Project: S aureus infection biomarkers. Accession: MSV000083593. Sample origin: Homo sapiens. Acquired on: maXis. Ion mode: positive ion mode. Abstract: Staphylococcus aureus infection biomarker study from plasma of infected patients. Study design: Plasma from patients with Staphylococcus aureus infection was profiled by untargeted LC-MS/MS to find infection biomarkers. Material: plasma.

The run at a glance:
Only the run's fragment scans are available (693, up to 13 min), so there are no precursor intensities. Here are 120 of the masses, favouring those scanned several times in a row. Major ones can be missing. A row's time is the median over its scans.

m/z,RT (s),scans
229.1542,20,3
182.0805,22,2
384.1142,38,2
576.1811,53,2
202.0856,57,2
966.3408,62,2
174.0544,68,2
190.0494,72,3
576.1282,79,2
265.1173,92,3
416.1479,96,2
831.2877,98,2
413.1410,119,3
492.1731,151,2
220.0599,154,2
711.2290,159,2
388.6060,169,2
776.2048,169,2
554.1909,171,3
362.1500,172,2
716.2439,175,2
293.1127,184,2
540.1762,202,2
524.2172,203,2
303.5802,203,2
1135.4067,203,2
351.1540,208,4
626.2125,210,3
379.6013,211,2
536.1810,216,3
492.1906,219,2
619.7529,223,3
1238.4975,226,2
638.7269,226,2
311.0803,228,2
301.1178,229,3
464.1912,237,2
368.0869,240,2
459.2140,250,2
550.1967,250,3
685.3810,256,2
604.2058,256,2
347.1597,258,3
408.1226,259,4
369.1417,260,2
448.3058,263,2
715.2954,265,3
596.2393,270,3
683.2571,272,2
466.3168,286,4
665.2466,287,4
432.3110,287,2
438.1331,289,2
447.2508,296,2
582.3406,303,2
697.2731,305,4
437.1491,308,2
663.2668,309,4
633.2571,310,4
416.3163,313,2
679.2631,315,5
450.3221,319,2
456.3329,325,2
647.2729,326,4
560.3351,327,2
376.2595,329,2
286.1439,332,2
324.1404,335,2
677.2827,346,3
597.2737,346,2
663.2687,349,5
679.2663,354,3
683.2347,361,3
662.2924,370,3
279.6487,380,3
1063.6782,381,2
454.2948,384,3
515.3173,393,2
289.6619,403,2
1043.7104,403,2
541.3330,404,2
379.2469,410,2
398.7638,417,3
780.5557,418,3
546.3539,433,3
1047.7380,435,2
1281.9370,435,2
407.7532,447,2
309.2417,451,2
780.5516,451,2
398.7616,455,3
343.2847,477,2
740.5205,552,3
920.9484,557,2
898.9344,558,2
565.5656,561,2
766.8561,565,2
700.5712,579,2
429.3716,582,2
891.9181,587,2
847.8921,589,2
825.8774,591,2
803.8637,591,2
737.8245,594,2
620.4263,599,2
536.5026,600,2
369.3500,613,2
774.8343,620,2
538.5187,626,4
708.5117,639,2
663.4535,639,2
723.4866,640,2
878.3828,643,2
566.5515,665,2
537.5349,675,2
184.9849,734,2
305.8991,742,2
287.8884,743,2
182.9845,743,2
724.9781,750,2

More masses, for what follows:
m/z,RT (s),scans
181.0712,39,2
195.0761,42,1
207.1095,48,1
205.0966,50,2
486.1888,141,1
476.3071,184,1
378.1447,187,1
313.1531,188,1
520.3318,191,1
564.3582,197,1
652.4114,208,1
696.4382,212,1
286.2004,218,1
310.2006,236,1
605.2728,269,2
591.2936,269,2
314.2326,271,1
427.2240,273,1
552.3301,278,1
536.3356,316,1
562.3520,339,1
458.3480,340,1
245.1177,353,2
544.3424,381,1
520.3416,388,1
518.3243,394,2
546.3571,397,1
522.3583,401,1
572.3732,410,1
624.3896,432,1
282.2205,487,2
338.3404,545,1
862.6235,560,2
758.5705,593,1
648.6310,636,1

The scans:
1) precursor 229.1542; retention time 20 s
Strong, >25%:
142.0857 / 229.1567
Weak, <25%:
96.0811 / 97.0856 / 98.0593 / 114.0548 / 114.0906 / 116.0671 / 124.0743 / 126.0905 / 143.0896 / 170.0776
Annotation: [M]+ of C11H21N2O3; best candidate, uncertain: Tmap, CC(C(=O)N1CCCC1C(=O)[O-])[N+](C)(C)C.
Possible structures (probability):
- Tmap, CC(C(=O)N1CCCC1C(=O)[O-])[N+](C)(C)C as [M]+: 0.69
- C[N+](C)(C)CCC(=O)N1CCCC1C(=O)O as [M]+ (in silico): 0.03
- none of these: 0.28
Fragment ions:
- m/z 96.0811 C6H10N+
- m/z 114.0548 C5H8NO2+
- m/z 114.0906 C6H12NO+
- m/z 124.0743 C7H10NO+
- m/z 142.0857 C7H12NO2+ (C4H9NO lost)
- m/z 229.1567 precursor

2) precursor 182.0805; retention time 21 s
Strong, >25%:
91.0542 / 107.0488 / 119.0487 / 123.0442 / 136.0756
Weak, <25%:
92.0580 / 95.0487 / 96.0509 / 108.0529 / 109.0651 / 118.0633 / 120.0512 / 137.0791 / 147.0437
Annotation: Level 2: Tyrosine | C9H11NO3 | [M+H]+ | NC(Cc1ccc(O)cc1)C(=O)O Alternative with the same formula: 3-Hydroxyphenylalanine (NC(Cc1cccc(O)c1)C(=O)O). (Organic acids and derivatives / Carboxylic acids and derivatives).
Fragment ions:
- m/z 91.0542 C7H7+ (C2H5NO3 lost)
- m/z 95.0487 C6H7O+ (C3H5NO2 lost)
- m/z 107.0488 C7H7O+ (C2H5NO2 lost)
- m/z 109.0651 C7H9O+ (C2H3NO2 lost)
- m/z 119.0487 C8H7O+ (CH5NO2 lost)
- m/z 123.0442 C7H7O2+ (C2H5NO lost)
- m/z 136.0756 C8H10NO+ (CH2O2 lost)
- m/z 147.0437 C9H7O2+ (H2O + NH3 lost)

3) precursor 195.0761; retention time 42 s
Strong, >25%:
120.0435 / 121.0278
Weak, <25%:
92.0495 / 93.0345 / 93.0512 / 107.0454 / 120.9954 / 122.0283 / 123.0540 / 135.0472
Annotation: [M+H]+ of C9H10N2O3, probably 4-Aminohippuric acid, Nc1ccc(C(=O)NCC(=O)O)cc1. Likely class: Benzene and substituted derivatives.
Possible structures for C9H10N2O3 [M+H]+ (probability):
- 4-Aminohippuric acid, Nc1ccc(C(=O)NCC(=O)O)cc1: 0.80
- none of these: 0.20
Fragment ions:
- m/z 92.0495 C6H6N+ from *c1ccc(N)cc1
- m/z 120.0435 C7H6NO+ from *C(=O)c1ccc(N)cc1
- m/z 121.0278 C7H5O2+ (C2H6N2O lost)
- m/z 123.0540 C6H7N2O+ (C3H4O2 lost)

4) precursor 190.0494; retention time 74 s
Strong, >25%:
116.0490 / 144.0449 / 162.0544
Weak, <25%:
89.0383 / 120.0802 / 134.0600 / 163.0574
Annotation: [M+H]+, C10H7NO3, c12ccccc1c(=O)cc(C(=O)O)[nH]2, Kynurenic acid [level 2]. Class: Organoheterocyclic compounds > Quinolines and derivatives.
Fragment ions:
- m/z 89.0383 C7H5+
- m/z 116.0490 C8H6N+ (C2H2O3 lost)
- m/z 134.0600 C8H8NO+ (C2O2 lost)
- m/z 144.0449 C9H6NO+ (CH2O2 lost)
- m/z 162.0544 C9H8NO2+ (CO lost)

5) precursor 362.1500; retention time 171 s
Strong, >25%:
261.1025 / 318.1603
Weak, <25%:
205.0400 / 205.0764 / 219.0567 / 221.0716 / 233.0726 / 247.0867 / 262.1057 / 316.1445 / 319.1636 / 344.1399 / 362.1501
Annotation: C18H20FN3O4, seen as [M+H]+. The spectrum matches Levofloxacin, CC1COc2c(N3CCN(C)CC3)c(F)cc3c(=O)c(C(=O)O)cn1c23 (MSI level 2). (Organoheterocyclic compounds / Quinolines and derivatives).
Fragment ions:
- m/z 205.0400 C10H6FN2O2+
- m/z 205.0764 C11H10FN2O+
- m/z 219.0567 C11H8FN2O2+
- m/z 221.0716 C11H10FN2O2+
- m/z 316.1445 C17H19FN3O2+ (CH2O2 lost)
- m/z 318.1603 C17H21FN3O2+ (CO2 lost)
- m/z 344.1399 C18H19FN3O3+ (H2O lost)
- m/z 362.1501 precursor

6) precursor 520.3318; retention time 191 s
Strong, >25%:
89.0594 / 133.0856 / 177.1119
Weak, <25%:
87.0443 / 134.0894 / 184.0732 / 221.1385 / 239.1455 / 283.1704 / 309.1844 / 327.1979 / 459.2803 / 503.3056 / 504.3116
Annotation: C22H46O12, [M+NH4]+: undecaethylene glycol or an isomer (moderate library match). OCCOCCOCCOCCOCCOCCOCCOCCOCCOCCOCCO. Compound class: Organic oxygen compounds > Organooxygen compounds.
Fragment ions:
- m/z 87.0443 C4H7O2+
- m/z 89.0594 C4H9O2+
- m/z 133.0856 C6H13O3+
- m/z 177.1119 C8H17O4+
- m/z 221.1385 C10H21O5+
- m/z 503.3056 C22H47O12+ (NH3 lost)

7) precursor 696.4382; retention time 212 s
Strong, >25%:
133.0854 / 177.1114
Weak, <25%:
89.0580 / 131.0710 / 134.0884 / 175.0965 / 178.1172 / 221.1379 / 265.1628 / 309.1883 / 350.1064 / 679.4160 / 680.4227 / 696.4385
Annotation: [M+NH4]+ of C30H62O16; best candidate, uncertain: HO-PEG15-OH, OCCOCCOCCOCCOCCOCCOCCOCCOCCOCCOCCOCCOCCOCCOCCO. Likely class: Organooxygen compounds.
Possible structures for C30H62O16 [M+NH4]+ (probability):
- HO-PEG15-OH, OCCOCCOCCOCCOCCOCCOCCOCCOCCOCCOCCOCCOCCOCCOCCO: 0.69
- none of these: 0.31
Fragment ions:
- m/z 89.0580 C4H9O2+
- m/z 131.0710 C6H11O3+
- m/z 133.0854 C6H13O3+
- m/z 175.0965 C8H15O4+
- m/z 177.1114 C8H17O4+
- m/z 221.1379 C10H21O5+
- m/z 265.1628 C12H25O6+
- m/z 309.1883 C14H29O7+
- m/z 350.1064 C13H20NO10+
- m/z 679.4160 C30H63O16+ (NH3 lost)
- m/z 696.4385 precursor

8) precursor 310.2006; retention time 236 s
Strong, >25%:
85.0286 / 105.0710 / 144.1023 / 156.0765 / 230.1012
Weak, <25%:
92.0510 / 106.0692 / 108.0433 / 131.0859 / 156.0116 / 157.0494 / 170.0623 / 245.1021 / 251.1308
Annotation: CAR 10:3, C17H27NO4, [M+H]+; acylcarnitine by its class-specific fragments. The chain is known only by its carbons and double bonds.
Fragment ions:
- m/z 85.0286 C4H5O2+
- m/z 92.0510 C6H6N+
- m/z 105.0710 C8H9+
- m/z 108.0433 C6H6NO+
- m/z 131.0859 C10H11+
- m/z 144.1023 C7H14NO2+
- m/z 157.0494 C7H9O4+

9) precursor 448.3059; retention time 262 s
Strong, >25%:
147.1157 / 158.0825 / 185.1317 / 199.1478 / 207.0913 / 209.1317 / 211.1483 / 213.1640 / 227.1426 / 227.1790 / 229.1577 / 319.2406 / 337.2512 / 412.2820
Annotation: Putatively glycocholic acid (C26H43NO6, [M+H-H2O]+): CC(CCC(=O)NCC(=O)O)C1CCC2C3C(O)CC4CC(O)CCC4(C)C3CC(O)C12C. Class: Steroids and steroid derivatives.
Fragment ions:
- m/z 147.1157 C11H15+
- m/z 158.0825 C7H12NO3+ from *C(C)CCC(=O)NCC(=O)O
- m/z 185.1317 C14H17+
- m/z 199.1478 C15H19+
- m/z 209.1317 C16H17+
- m/z 211.1483 C16H19+
- m/z 213.1640 C16H21+
- m/z 227.1426 C16H19O+
- m/z 227.1790 C17H23+
- m/z 229.1577 C16H21O+
- m/z 319.2406 C24H31+
- m/z 337.2512 C24H33O+
- m/z 412.2820 C26H38NO3+ (2 H2O lost)

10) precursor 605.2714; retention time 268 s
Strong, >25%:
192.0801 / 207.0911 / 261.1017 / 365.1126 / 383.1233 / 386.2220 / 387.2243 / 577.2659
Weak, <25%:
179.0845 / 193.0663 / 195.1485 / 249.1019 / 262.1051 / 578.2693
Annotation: [M+H]+ of C31H36N6O7; best candidate, uncertain: CCCCC1=NC2(CCCC2)C(=O)N1Cc1ccc(-c2ccccc2-c2nnn(C3OC(C(=O)O)C(O)C(O)C3O)n2)cc1. Likely class: Benzene and substituted derivatives.
Possible structures for C31H36N6O7 [M+H]+ (probability):
- CCCCC1=NC2(CCCC2)C(=O)N1Cc1ccc(-c2ccccc2-c2nnn(C3OC(C(=O)O)C(O)C(O)C3O)n2)cc1: 0.55
- CCCCC1=NC2(CCCC2)C(=O)N1Cc1ccc(-c2ccccc2-c2nnnn2C2OC(C(=O)O)C(O)C(O)C2O)cc1: 0.07
- none of these: 0.38
Fragment ions:
- m/z 179.0845 C14H11+
- m/z 192.0801 C14H10N+
- m/z 195.1485 C11H19N2O+
- m/z 207.0911 C14H11N2+
- m/z 249.1019 C16H13N2O+
- m/z 261.1017 C17H13N2O+

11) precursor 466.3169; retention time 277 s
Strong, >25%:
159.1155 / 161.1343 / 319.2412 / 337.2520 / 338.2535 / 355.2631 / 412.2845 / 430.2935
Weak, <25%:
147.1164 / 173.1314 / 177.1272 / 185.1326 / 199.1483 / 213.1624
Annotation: Putatively glycohyocholic acid (C26H43NO6, [M+H]+): CC(CCC(=O)NCC(=O)O)C1CCC2C3C(O)C(O)C4CC(O)CCC4(C)C3CCC12C. Belongs to Lipids and lipid-like molecules / Steroids and steroid derivatives.
Fragment ions:
- m/z 147.1164 C11H15+
- m/z 159.1155 C12H15+
- m/z 173.1314 C13H17+
- m/z 177.1272 C12H17O+
- m/z 185.1326 C14H17+
- m/z 199.1483 C15H19+
- m/z 213.1624 C16H21+
- m/z 319.2412 C24H31+
- m/z 337.2520 C24H33O+
- m/z 355.2631 C24H35O2+
- m/z 412.2845 C26H38NO3+ (3 H2O lost)
- m/z 430.2935 C26H40NO4+ (2 H2O lost)

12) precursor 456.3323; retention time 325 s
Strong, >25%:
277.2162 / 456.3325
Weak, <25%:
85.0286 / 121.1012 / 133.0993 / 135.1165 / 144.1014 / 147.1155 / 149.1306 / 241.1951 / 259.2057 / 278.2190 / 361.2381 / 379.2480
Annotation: Level 3: CAR 18:2;O2 | C25H45NO6 | [M+H]+.
Fragment ions:
- m/z 85.0286 C4H5O2+
- m/z 121.1012 C9H13+
- m/z 133.0993 C10H13+
- m/z 135.1165 C10H15+
- m/z 144.1014 C7H14NO2+
- m/z 147.1155 C11H15+
- m/z 149.1306 C11H17+
- m/z 241.1951 C18H25+
- m/z 277.2162 C18H29O2+
- m/z 361.2381 C22H33O4+
- m/z 379.2480 C22H35O5+
- m/z 456.3325 precursor

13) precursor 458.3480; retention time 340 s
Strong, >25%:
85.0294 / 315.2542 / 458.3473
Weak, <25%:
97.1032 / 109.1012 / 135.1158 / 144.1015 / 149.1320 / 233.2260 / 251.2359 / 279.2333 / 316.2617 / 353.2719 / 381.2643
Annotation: Level 3: CAR 18:1;O2 | C25H47NO6 | [M+H]+. The places of the oxygens and of any double bond are not determined.
Fragment ions:
- m/z 85.0294 C4H5O2+
- m/z 109.1012 C8H13+
- m/z 135.1158 C10H15+
- m/z 144.1015 C7H14NO2+
- m/z 149.1320 C11H17+
- m/z 233.2260 C17H29+
- m/z 251.2359 C17H31O+
- m/z 279.2333 C18H31O2+
- m/z 315.2542 C18H35O4+
- m/z 381.2643 C22H37O5+
- m/z 458.3473 precursor

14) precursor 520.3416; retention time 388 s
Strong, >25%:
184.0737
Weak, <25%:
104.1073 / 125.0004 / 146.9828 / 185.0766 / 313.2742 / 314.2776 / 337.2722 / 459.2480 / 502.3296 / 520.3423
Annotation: Tentatively the lipid LPC 18:2 (C26H50NO7P, [M+H]+).
Fragment ions:
- m/z 104.1073 C5H14NO+
- m/z 125.0004 C2H6O4P+
- m/z 146.9828 C4H4O4P+
- m/z 313.2742 C19H37O3+
- m/z 520.3423 precursor

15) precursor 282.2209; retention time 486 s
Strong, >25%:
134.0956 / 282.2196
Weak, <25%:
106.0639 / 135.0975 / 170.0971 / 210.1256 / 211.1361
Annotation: [M+H]+ of C20H27N; best candidate, uncertain: N-phenyl-4-(2,4,4-trimethylpentan-2-yl)aniline, CC(C)(C)CC(C)(C)c1ccc(Nc2ccccc2)cc1. Likely class: Benzene and substituted derivatives.
Possible structures for C20H27N [M+H]+ (probability):
- N-phenyl-4-(2,4,4-trimethylpentan-2-yl)aniline, CC(C)(C)CC(C)(C)c1ccc(Nc2ccccc2)cc1: 0.58
- DBDPA, CC(C)(C)c1ccc(Nc2ccc(C(C)(C)C)cc2)cc1: 0.10
- 4-(2-methylheptan-2-yl)-N-phenylaniline, CCCCCC(C)(C)c1ccc(Nc2ccccc2)cc1: 0.06
- none of these: 0.26
Fragment ions:
- m/z 134.0956 C9H12N+
- m/z 210.1256 C15H16N+ (C5H12 lost)
- m/z 282.2196 precursor

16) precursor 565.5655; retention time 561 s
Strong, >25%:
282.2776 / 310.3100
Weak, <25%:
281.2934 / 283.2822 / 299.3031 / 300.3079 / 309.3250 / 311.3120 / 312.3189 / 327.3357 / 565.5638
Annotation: Likely N-[2-(hexadecanoylamino)ethyl]octadecanamide, CCCCCCCCCCCCCCCCCC(=O)NCCNC(=O)CCCCCCCCCCCCCCC or a close isomer (C36H72N2O2, [M+H]+). Likely class: Fatty Acyls.
Fragment ions:
- m/z 281.2934 C18H37N2+
- m/z 282.2776 C18H36NO+
- m/z 299.3031 C18H39N2O+
- m/z 309.3250 C20H41N2+
- m/z 310.3100 C20H40NO+
- m/z 327.3357 C20H43N2O+
- m/z 565.5638 precursor

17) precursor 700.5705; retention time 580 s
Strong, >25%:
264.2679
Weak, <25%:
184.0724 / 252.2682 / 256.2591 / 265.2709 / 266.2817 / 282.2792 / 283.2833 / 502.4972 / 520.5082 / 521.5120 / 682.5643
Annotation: Fragments are those of a hexosylceramide. Mass fits HexCer 18:1;O2/16:0, C40H77NO8, as [M+H]+.
Fragment ions:
- m/z 252.2682 C17H34N+
- m/z 264.2679 C18H34N+
- m/z 282.2792 C18H36NO+
- m/z 520.5082 C34H66NO2+

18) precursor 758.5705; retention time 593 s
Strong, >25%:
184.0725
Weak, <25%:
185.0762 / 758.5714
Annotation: Lipid PC 34:2 (C42H80NO8P, [M+H]+); chains and positions are not fixed.

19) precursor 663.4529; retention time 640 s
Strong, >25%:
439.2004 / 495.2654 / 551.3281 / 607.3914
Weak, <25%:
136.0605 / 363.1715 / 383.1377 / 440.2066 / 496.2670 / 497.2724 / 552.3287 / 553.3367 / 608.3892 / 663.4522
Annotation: Putatively Tris(2,4-di-tert-butylphenyl)phosphate (C42H63O4P, [M+H]+): CC(C)(C)c1ccc(OP(=O)(Oc2ccc(C(C)(C)C)cc2C(C)(C)C)Oc2ccc(C(C)(C)C)cc2C(C)(C)C)c(C(C)(C)C)c1 A positional isomer or stereoisomer could give the same spectrum. Compound class: Organic acids and derivatives / Organic phosphoric acids and derivatives.
Fragment ions:
- m/z 383.1377 C22H24O4P+
- m/z 439.2004 C26H32O4P+
- m/z 495.2654 C30H40O4P+
- m/z 551.3281 C34H48O4P+
- m/z 607.3914 C38H56O4P+ (C4H8 lost)
- m/z 663.4522 precursor

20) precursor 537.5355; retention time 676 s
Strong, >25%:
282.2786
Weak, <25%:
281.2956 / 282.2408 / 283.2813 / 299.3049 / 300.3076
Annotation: [M+H]+ of C34H68N2O2; a weak lead is N-[2-(hexadecanoylamino)ethyl]hexadecanamide, CCCCCCCCCCCCCCCC(=O)NCCNC(=O)CCCCCCCCCCCCCCC or something close to it. Likely class: Fatty Acyls.
Fragment ions:
- m/z 281.2956 C18H37N2+
- m/z 282.2408 C17H32NO2+
- m/z 282.2786 C18H36NO+
- m/z 299.3049 C18H39N2O+

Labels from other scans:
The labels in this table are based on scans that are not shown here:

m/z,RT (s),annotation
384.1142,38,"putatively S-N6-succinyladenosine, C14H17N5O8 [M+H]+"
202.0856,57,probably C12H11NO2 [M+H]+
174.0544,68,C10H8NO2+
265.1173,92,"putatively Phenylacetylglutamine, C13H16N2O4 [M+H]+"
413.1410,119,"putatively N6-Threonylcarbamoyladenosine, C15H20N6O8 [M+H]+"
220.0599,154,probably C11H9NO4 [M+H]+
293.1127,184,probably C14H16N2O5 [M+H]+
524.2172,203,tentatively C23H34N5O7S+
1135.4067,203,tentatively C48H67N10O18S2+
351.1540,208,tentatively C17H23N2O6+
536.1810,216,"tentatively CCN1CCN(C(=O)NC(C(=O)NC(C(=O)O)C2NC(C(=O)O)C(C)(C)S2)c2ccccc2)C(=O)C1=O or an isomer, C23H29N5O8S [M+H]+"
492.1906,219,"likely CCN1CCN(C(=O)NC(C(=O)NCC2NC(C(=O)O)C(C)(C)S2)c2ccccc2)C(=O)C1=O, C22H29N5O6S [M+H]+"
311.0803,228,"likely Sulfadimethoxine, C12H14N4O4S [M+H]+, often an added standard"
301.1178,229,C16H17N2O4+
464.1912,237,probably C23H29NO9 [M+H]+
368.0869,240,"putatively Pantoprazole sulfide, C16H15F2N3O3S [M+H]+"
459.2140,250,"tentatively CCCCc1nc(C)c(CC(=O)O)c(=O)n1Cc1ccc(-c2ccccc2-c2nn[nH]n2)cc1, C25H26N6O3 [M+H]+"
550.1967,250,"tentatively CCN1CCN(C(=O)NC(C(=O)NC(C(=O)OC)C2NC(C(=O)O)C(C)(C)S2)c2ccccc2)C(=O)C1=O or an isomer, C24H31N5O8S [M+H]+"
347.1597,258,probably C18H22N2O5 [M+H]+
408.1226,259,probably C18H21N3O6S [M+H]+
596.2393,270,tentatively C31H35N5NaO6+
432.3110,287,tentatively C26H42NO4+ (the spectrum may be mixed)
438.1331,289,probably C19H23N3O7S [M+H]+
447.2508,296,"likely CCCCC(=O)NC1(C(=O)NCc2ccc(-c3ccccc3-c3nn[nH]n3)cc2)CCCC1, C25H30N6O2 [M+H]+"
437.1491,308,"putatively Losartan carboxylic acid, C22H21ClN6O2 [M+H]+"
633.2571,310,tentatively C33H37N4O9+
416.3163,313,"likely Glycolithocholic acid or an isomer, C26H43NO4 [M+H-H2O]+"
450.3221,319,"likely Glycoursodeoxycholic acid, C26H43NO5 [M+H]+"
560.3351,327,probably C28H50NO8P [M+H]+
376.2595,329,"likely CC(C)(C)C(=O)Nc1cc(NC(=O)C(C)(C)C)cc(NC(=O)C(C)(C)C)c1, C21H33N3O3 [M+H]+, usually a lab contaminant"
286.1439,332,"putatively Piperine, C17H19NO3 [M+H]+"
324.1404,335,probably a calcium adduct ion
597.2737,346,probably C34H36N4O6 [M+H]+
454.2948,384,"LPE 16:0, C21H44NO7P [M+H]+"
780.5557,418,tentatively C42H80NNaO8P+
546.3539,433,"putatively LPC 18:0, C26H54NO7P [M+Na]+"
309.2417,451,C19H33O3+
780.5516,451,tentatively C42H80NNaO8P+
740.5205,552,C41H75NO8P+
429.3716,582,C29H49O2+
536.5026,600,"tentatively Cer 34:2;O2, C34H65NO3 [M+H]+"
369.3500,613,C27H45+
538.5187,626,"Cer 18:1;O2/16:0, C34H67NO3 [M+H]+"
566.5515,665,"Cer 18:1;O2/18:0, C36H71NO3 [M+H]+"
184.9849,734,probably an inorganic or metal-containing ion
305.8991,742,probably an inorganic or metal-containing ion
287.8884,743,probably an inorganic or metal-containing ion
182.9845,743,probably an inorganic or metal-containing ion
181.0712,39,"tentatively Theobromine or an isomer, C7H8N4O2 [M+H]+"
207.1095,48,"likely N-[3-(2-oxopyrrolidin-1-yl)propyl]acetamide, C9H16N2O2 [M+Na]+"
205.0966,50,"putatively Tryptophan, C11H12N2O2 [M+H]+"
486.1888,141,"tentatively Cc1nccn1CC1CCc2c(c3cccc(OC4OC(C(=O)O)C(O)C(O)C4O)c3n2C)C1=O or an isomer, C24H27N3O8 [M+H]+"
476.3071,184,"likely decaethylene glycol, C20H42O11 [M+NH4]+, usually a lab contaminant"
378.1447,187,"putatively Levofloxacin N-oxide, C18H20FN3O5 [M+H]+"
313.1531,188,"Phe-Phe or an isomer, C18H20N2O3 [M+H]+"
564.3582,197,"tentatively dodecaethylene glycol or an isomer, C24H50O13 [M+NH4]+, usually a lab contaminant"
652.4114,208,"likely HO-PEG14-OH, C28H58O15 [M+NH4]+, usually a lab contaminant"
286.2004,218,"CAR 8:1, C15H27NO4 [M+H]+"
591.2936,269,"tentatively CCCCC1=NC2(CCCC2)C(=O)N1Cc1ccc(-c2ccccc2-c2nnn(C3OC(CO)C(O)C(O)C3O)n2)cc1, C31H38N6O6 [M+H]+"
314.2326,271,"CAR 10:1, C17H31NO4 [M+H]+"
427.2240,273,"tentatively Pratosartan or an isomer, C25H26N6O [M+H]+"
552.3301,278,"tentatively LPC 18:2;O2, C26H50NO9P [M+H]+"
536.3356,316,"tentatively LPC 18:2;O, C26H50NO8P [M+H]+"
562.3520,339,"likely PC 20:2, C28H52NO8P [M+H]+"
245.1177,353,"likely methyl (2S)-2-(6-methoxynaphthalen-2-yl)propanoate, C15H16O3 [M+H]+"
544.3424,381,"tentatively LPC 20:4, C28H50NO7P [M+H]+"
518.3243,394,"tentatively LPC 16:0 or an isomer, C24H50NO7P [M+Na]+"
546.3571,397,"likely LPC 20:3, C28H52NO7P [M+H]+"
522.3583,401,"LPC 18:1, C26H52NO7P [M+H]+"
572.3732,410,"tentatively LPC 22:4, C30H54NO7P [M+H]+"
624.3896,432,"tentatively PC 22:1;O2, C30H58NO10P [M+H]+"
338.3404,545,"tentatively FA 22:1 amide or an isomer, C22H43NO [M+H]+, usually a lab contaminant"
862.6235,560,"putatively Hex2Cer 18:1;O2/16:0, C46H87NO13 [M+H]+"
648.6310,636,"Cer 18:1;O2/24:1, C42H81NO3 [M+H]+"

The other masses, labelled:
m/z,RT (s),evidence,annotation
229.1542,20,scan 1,"tentatively Tmap, C11H21N2O3 [M]+"
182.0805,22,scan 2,"putatively Tyrosine or an isomer, C9H11NO3 [M+H]+"
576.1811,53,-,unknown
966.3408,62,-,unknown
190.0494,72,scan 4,"putatively Kynurenic acid, C10H7NO3 [M+H]+"
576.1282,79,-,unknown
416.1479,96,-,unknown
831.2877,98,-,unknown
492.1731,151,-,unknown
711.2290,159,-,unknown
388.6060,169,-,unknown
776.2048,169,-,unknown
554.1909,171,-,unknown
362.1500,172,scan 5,"putatively Levofloxacin, C18H20FN3O4 [M+H]+"
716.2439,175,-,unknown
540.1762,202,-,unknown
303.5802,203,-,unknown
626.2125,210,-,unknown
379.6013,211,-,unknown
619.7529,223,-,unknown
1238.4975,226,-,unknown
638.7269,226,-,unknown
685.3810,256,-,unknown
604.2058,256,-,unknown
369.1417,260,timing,probably [M+Na]+ of the molecule that gives 347.1597 (C18H22N2O5)
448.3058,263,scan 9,"putatively glycocholic acid, C26H43NO6 [M+H-H2O]+"
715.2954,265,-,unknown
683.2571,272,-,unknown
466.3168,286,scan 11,"putatively glycohyocholic acid, C26H43NO6 [M+H]+"
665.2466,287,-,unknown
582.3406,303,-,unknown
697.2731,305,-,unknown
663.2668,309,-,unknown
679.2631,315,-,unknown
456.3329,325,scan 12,"CAR 18:2;O2, C25H45NO6 [M+H]+"
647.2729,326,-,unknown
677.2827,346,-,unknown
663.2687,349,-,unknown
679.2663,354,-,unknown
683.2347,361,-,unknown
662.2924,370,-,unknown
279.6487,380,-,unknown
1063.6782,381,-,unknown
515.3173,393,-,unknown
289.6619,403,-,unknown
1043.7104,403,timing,probably [2M+H]+ of the molecule that gives 522.3583 (LPC 18:1)
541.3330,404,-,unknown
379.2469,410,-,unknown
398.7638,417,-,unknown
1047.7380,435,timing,probably [2M+H]+ of the molecule that gives 546.3539 (putatively LPC 18:0)
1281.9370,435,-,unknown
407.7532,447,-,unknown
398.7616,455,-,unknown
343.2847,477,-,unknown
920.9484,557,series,"likely an ethoxylated polymer, one of a series 44.026 Da apart in neutral mass"
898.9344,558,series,"likely an ethoxylated polymer, one of a series 44.026 Da apart in neutral mass"
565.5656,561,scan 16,"likely N-[2-(hexadecanoylamino)ethyl]octadecanamide or an isomer, C36H72N2O2 [M+H]+, usually a lab contaminant"
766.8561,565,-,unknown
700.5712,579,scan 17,"HexCer 18:1;O2/16:0, C40H77NO8 [M+H]+"
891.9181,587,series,"likely an ethoxylated polymer, one of a series 44.026 Da apart in neutral mass"
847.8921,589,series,"likely an ethoxylated polymer, one of a series 44.026 Da apart in neutral mass"
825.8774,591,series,"likely an ethoxylated polymer, one of a series 44.026 Da apart in neutral mass"
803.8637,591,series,"likely an ethoxylated polymer, one of a series 44.026 Da apart in neutral mass"
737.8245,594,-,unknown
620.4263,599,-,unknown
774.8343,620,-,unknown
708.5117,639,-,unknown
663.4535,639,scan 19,"putatively Tris(2,4-di-tert-butylphenyl)phosphate, C42H63O4P [M+H]+, usually a lab contaminant"
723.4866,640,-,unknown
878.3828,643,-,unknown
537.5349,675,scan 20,"tentatively N-[2-(hexadecanoylamino)ethyl]hexadecanamide or an isomer, C34H68N2O2 [M+H]+, usually a lab contaminant"
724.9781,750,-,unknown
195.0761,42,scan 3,"likely 4-Aminohippuric acid, C9H10N2O3 [M+H]+"
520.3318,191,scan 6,"tentatively undecaethylene glycol or an isomer, C22H46O12 [M+NH4]+, usually a lab contaminant"
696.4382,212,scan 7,"tentatively HO-PEG15-OH, C30H62O16 [M+NH4]+, usually a lab contaminant"
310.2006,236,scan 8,"CAR 10:3, C17H27NO4 [M+H]+"
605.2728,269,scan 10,"tentatively CCCCC1=NC2(CCCC2)C(=O)N1Cc1ccc(-c2ccccc2-c2nnn(C3OC(C(=O)O)C(O)C(O)C3O)n2)cc1, C31H36N6O7 [M+H]+"
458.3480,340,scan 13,"CAR 18:1;O2, C25H47NO6 [M+H]+"
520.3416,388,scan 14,"tentatively LPC 18:2, C26H50NO7P [M+H]+"
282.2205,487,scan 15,"tentatively N-phenyl-4-(2,4,4-trimethylpentan-2-yl)aniline, C20H27N [M+H]+, usually a lab contaminant"
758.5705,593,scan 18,"PC 34:2, C42H80NO8P [M+H]+"

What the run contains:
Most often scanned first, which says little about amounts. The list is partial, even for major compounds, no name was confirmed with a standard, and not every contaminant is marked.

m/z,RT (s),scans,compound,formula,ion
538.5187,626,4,Cer 18:1;O2/16:0,C34H67NO3,[M+H]+
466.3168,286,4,putatively glycohyocholic acid,C26H43NO6,[M+H]+
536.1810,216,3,tentatively CCN1CCN(C(=O)NC(C(=O)NC(C(=O)O)C2NC(C(=O)O)C(C)(C)S2)c2ccccc2)C(=O)C1=O or an isomer,C23H29N5O8S,[M+H]+
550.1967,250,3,tentatively CCN1CCN(C(=O)NC(C(=O)NC(C(=O)OC)C2NC(C(=O)O)C(C)(C)S2)c2ccccc2)C(=O)C1=O or an isomer,C24H31N5O8S,[M+H]+
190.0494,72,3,putatively Kynurenic acid,C10H7NO3,[M+H]+
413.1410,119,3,putatively N6-Threonylcarbamoyladenosine,C15H20N6O8,[M+H]+
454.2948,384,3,LPE 16:0,C21H44NO7P,[M+H]+
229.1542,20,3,tentatively Tmap,C11H21N2O3,[M]+
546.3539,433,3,putatively LPC 18:0,C26H54NO7P,[M+Na]+
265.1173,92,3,putatively Phenylacetylglutamine,C13H16N2O4,[M+H]+
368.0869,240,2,putatively Pantoprazole sulfide,C16H15F2N3O3S,[M+H]+
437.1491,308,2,putatively Losartan carboxylic acid,C22H21ClN6O2,[M+H]+
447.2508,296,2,likely CCCCC(=O)NC1(C(=O)NCc2ccc(-c3ccccc3-c3nn[nH]n3)cc2)CCCC1,C25H30N6O2,[M+H]+
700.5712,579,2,HexCer 18:1;O2/16:0,C40H77NO8,[M+H]+
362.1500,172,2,putatively Levofloxacin,C18H20FN3O4,[M+H]+
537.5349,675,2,"tentatively N-[2-(hexadecanoylamino)ethyl]hexadecanamide or an isomer, usually a lab contaminant",C34H68N2O2,[M+H]+
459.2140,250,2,tentatively CCCCc1nc(C)c(CC(=O)O)c(=O)n1Cc1ccc(-c2ccccc2-c2nn[nH]n2)cc1,C25H26N6O3,[M+H]+
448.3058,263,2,putatively glycocholic acid,C26H43NO6,[M+H-H2O]+
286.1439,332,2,putatively Piperine,C17H19NO3,[M+H]+
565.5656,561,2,"likely N-[2-(hexadecanoylamino)ethyl]octadecanamide or an isomer, usually a lab contaminant",C36H72N2O2,[M+H]+
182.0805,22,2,putatively Tyrosine or an isomer,C9H11NO3,[M+H]+
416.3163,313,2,likely Glycolithocholic acid or an isomer,C26H43NO4,[M+H-H2O]+
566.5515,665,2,Cer 18:1;O2/18:0,C36H71NO3,[M+H]+
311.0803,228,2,"likely Sulfadimethoxine, often an added standard",C12H14N4O4S,[M+H]+
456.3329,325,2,CAR 18:2;O2,C25H45NO6,[M+H]+
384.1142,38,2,putatively S-N6-succinyladenosine,C14H17N5O8,[M+H]+
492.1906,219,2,likely CCN1CCN(C(=O)NC(C(=O)NCC2NC(C(=O)O)C(C)(C)S2)c2ccccc2)C(=O)C1=O,C22H29N5O6S,[M+H]+
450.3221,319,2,likely Glycoursodeoxycholic acid,C26H43NO5,[M+H]+
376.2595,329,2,"likely CC(C)(C)C(=O)Nc1cc(NC(=O)C(C)(C)C)cc(NC(=O)C(C)(C)C)c1, usually a lab contaminant",C21H33N3O3,[M+H]+
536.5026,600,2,tentatively Cer 34:2;O2,C34H65NO3,[M+H]+
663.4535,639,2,"putatively Tris(2,4-di-tert-butylphenyl)phosphate, usually a lab contaminant",C42H63O4P,[M+H]+
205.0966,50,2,putatively Tryptophan,C11H12N2O2,[M+H]+
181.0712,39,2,tentatively Theobromine or an isomer,C7H8N4O2,[M+H]+
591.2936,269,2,tentatively CCCCC1=NC2(CCCC2)C(=O)N1Cc1ccc(-c2ccccc2-c2nnn(C3OC(CO)C(O)C(O)C3O)n2)cc1,C31H38N6O6,[M+H]+
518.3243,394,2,tentatively LPC 16:0 or an isomer,C24H50NO7P,[M+Na]+
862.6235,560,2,putatively Hex2Cer 18:1;O2/16:0,C46H87NO13,[M+H]+
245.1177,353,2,likely methyl (2S)-2-(6-methoxynaphthalen-2-yl)propanoate,C15H16O3,[M+H]+
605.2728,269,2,tentatively CCCCC1=NC2(CCCC2)C(=O)N1Cc1ccc(-c2ccccc2-c2nnn(C3OC(C(=O)O)C(O)C(O)C3O)n2)cc1,C31H36N6O7,[M+H]+
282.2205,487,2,"tentatively N-phenyl-4-(2,4,4-trimethylpentan-2-yl)aniline, usually a lab contaminant",C20H27N,[M+H]+
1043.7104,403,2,LPC 18:1,C26H52NO7P,probably [2M+H]+
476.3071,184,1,"likely decaethylene glycol, usually a lab contaminant",C20H42O11,[M+NH4]+
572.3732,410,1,tentatively LPC 22:4,C30H54NO7P,[M+H]+
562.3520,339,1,likely PC 20:2,C28H52NO8P,[M+H]+
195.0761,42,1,likely 4-Aminohippuric acid,C9H10N2O3,[M+H]+
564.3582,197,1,"tentatively dodecaethylene glycol or an isomer, usually a lab contaminant",C24H50O13,[M+NH4]+
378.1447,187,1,putatively Levofloxacin N-oxide,C18H20FN3O5,[M+H]+
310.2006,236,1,CAR 10:3,C17H27NO4,[M+H]+
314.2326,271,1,CAR 10:1,C17H31NO4,[M+H]+
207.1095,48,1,likely N-[3-(2-oxopyrrolidin-1-yl)propyl]acetamide,C9H16N2O2,[M+Na]+
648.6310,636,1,Cer 18:1;O2/24:1,C42H81NO3,[M+H]+
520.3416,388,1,tentatively LPC 18:2,C26H50NO7P,[M+H]+
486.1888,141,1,tentatively Cc1nccn1CC1CCc2c(c3cccc(OC4OC(C(=O)O)C(O)C(O)C4O)c3n2C)C1=O or an isomer,C24H27N3O8,[M+H]+
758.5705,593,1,PC 34:2,C42H80NO8P,[M+H]+
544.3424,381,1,tentatively LPC 20:4,C28H50NO7P,[M+H]+
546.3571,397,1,likely LPC 20:3,C28H52NO7P,[M+H]+
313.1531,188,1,Phe-Phe or an isomer,C18H20N2O3,[M+H]+
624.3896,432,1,tentatively PC 22:1;O2,C30H58NO10P,[M+H]+
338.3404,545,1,"tentatively FA 22:1 amide or an isomer, usually a lab contaminant",C22H43NO,[M+H]+
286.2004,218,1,CAR 8:1,C15H27NO4,[M+H]+
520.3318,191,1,"tentatively undecaethylene glycol or an isomer, usually a lab contaminant",C22H46O12,[M+NH4]+
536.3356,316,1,tentatively LPC 18:2;O,C26H50NO8P,[M+H]+
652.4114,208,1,"likely HO-PEG14-OH, usually a lab contaminant",C28H58O15,[M+NH4]+
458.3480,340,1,CAR 18:1;O2,C25H47NO6,[M+H]+
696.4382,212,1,"tentatively HO-PEG15-OH, usually a lab contaminant",C30H62O16,[M+NH4]+
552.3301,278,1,tentatively LPC 18:2;O2,C26H50NO9P,[M+H]+
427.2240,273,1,tentatively Pratosartan or an isomer,C25H26N6O,[M+H]+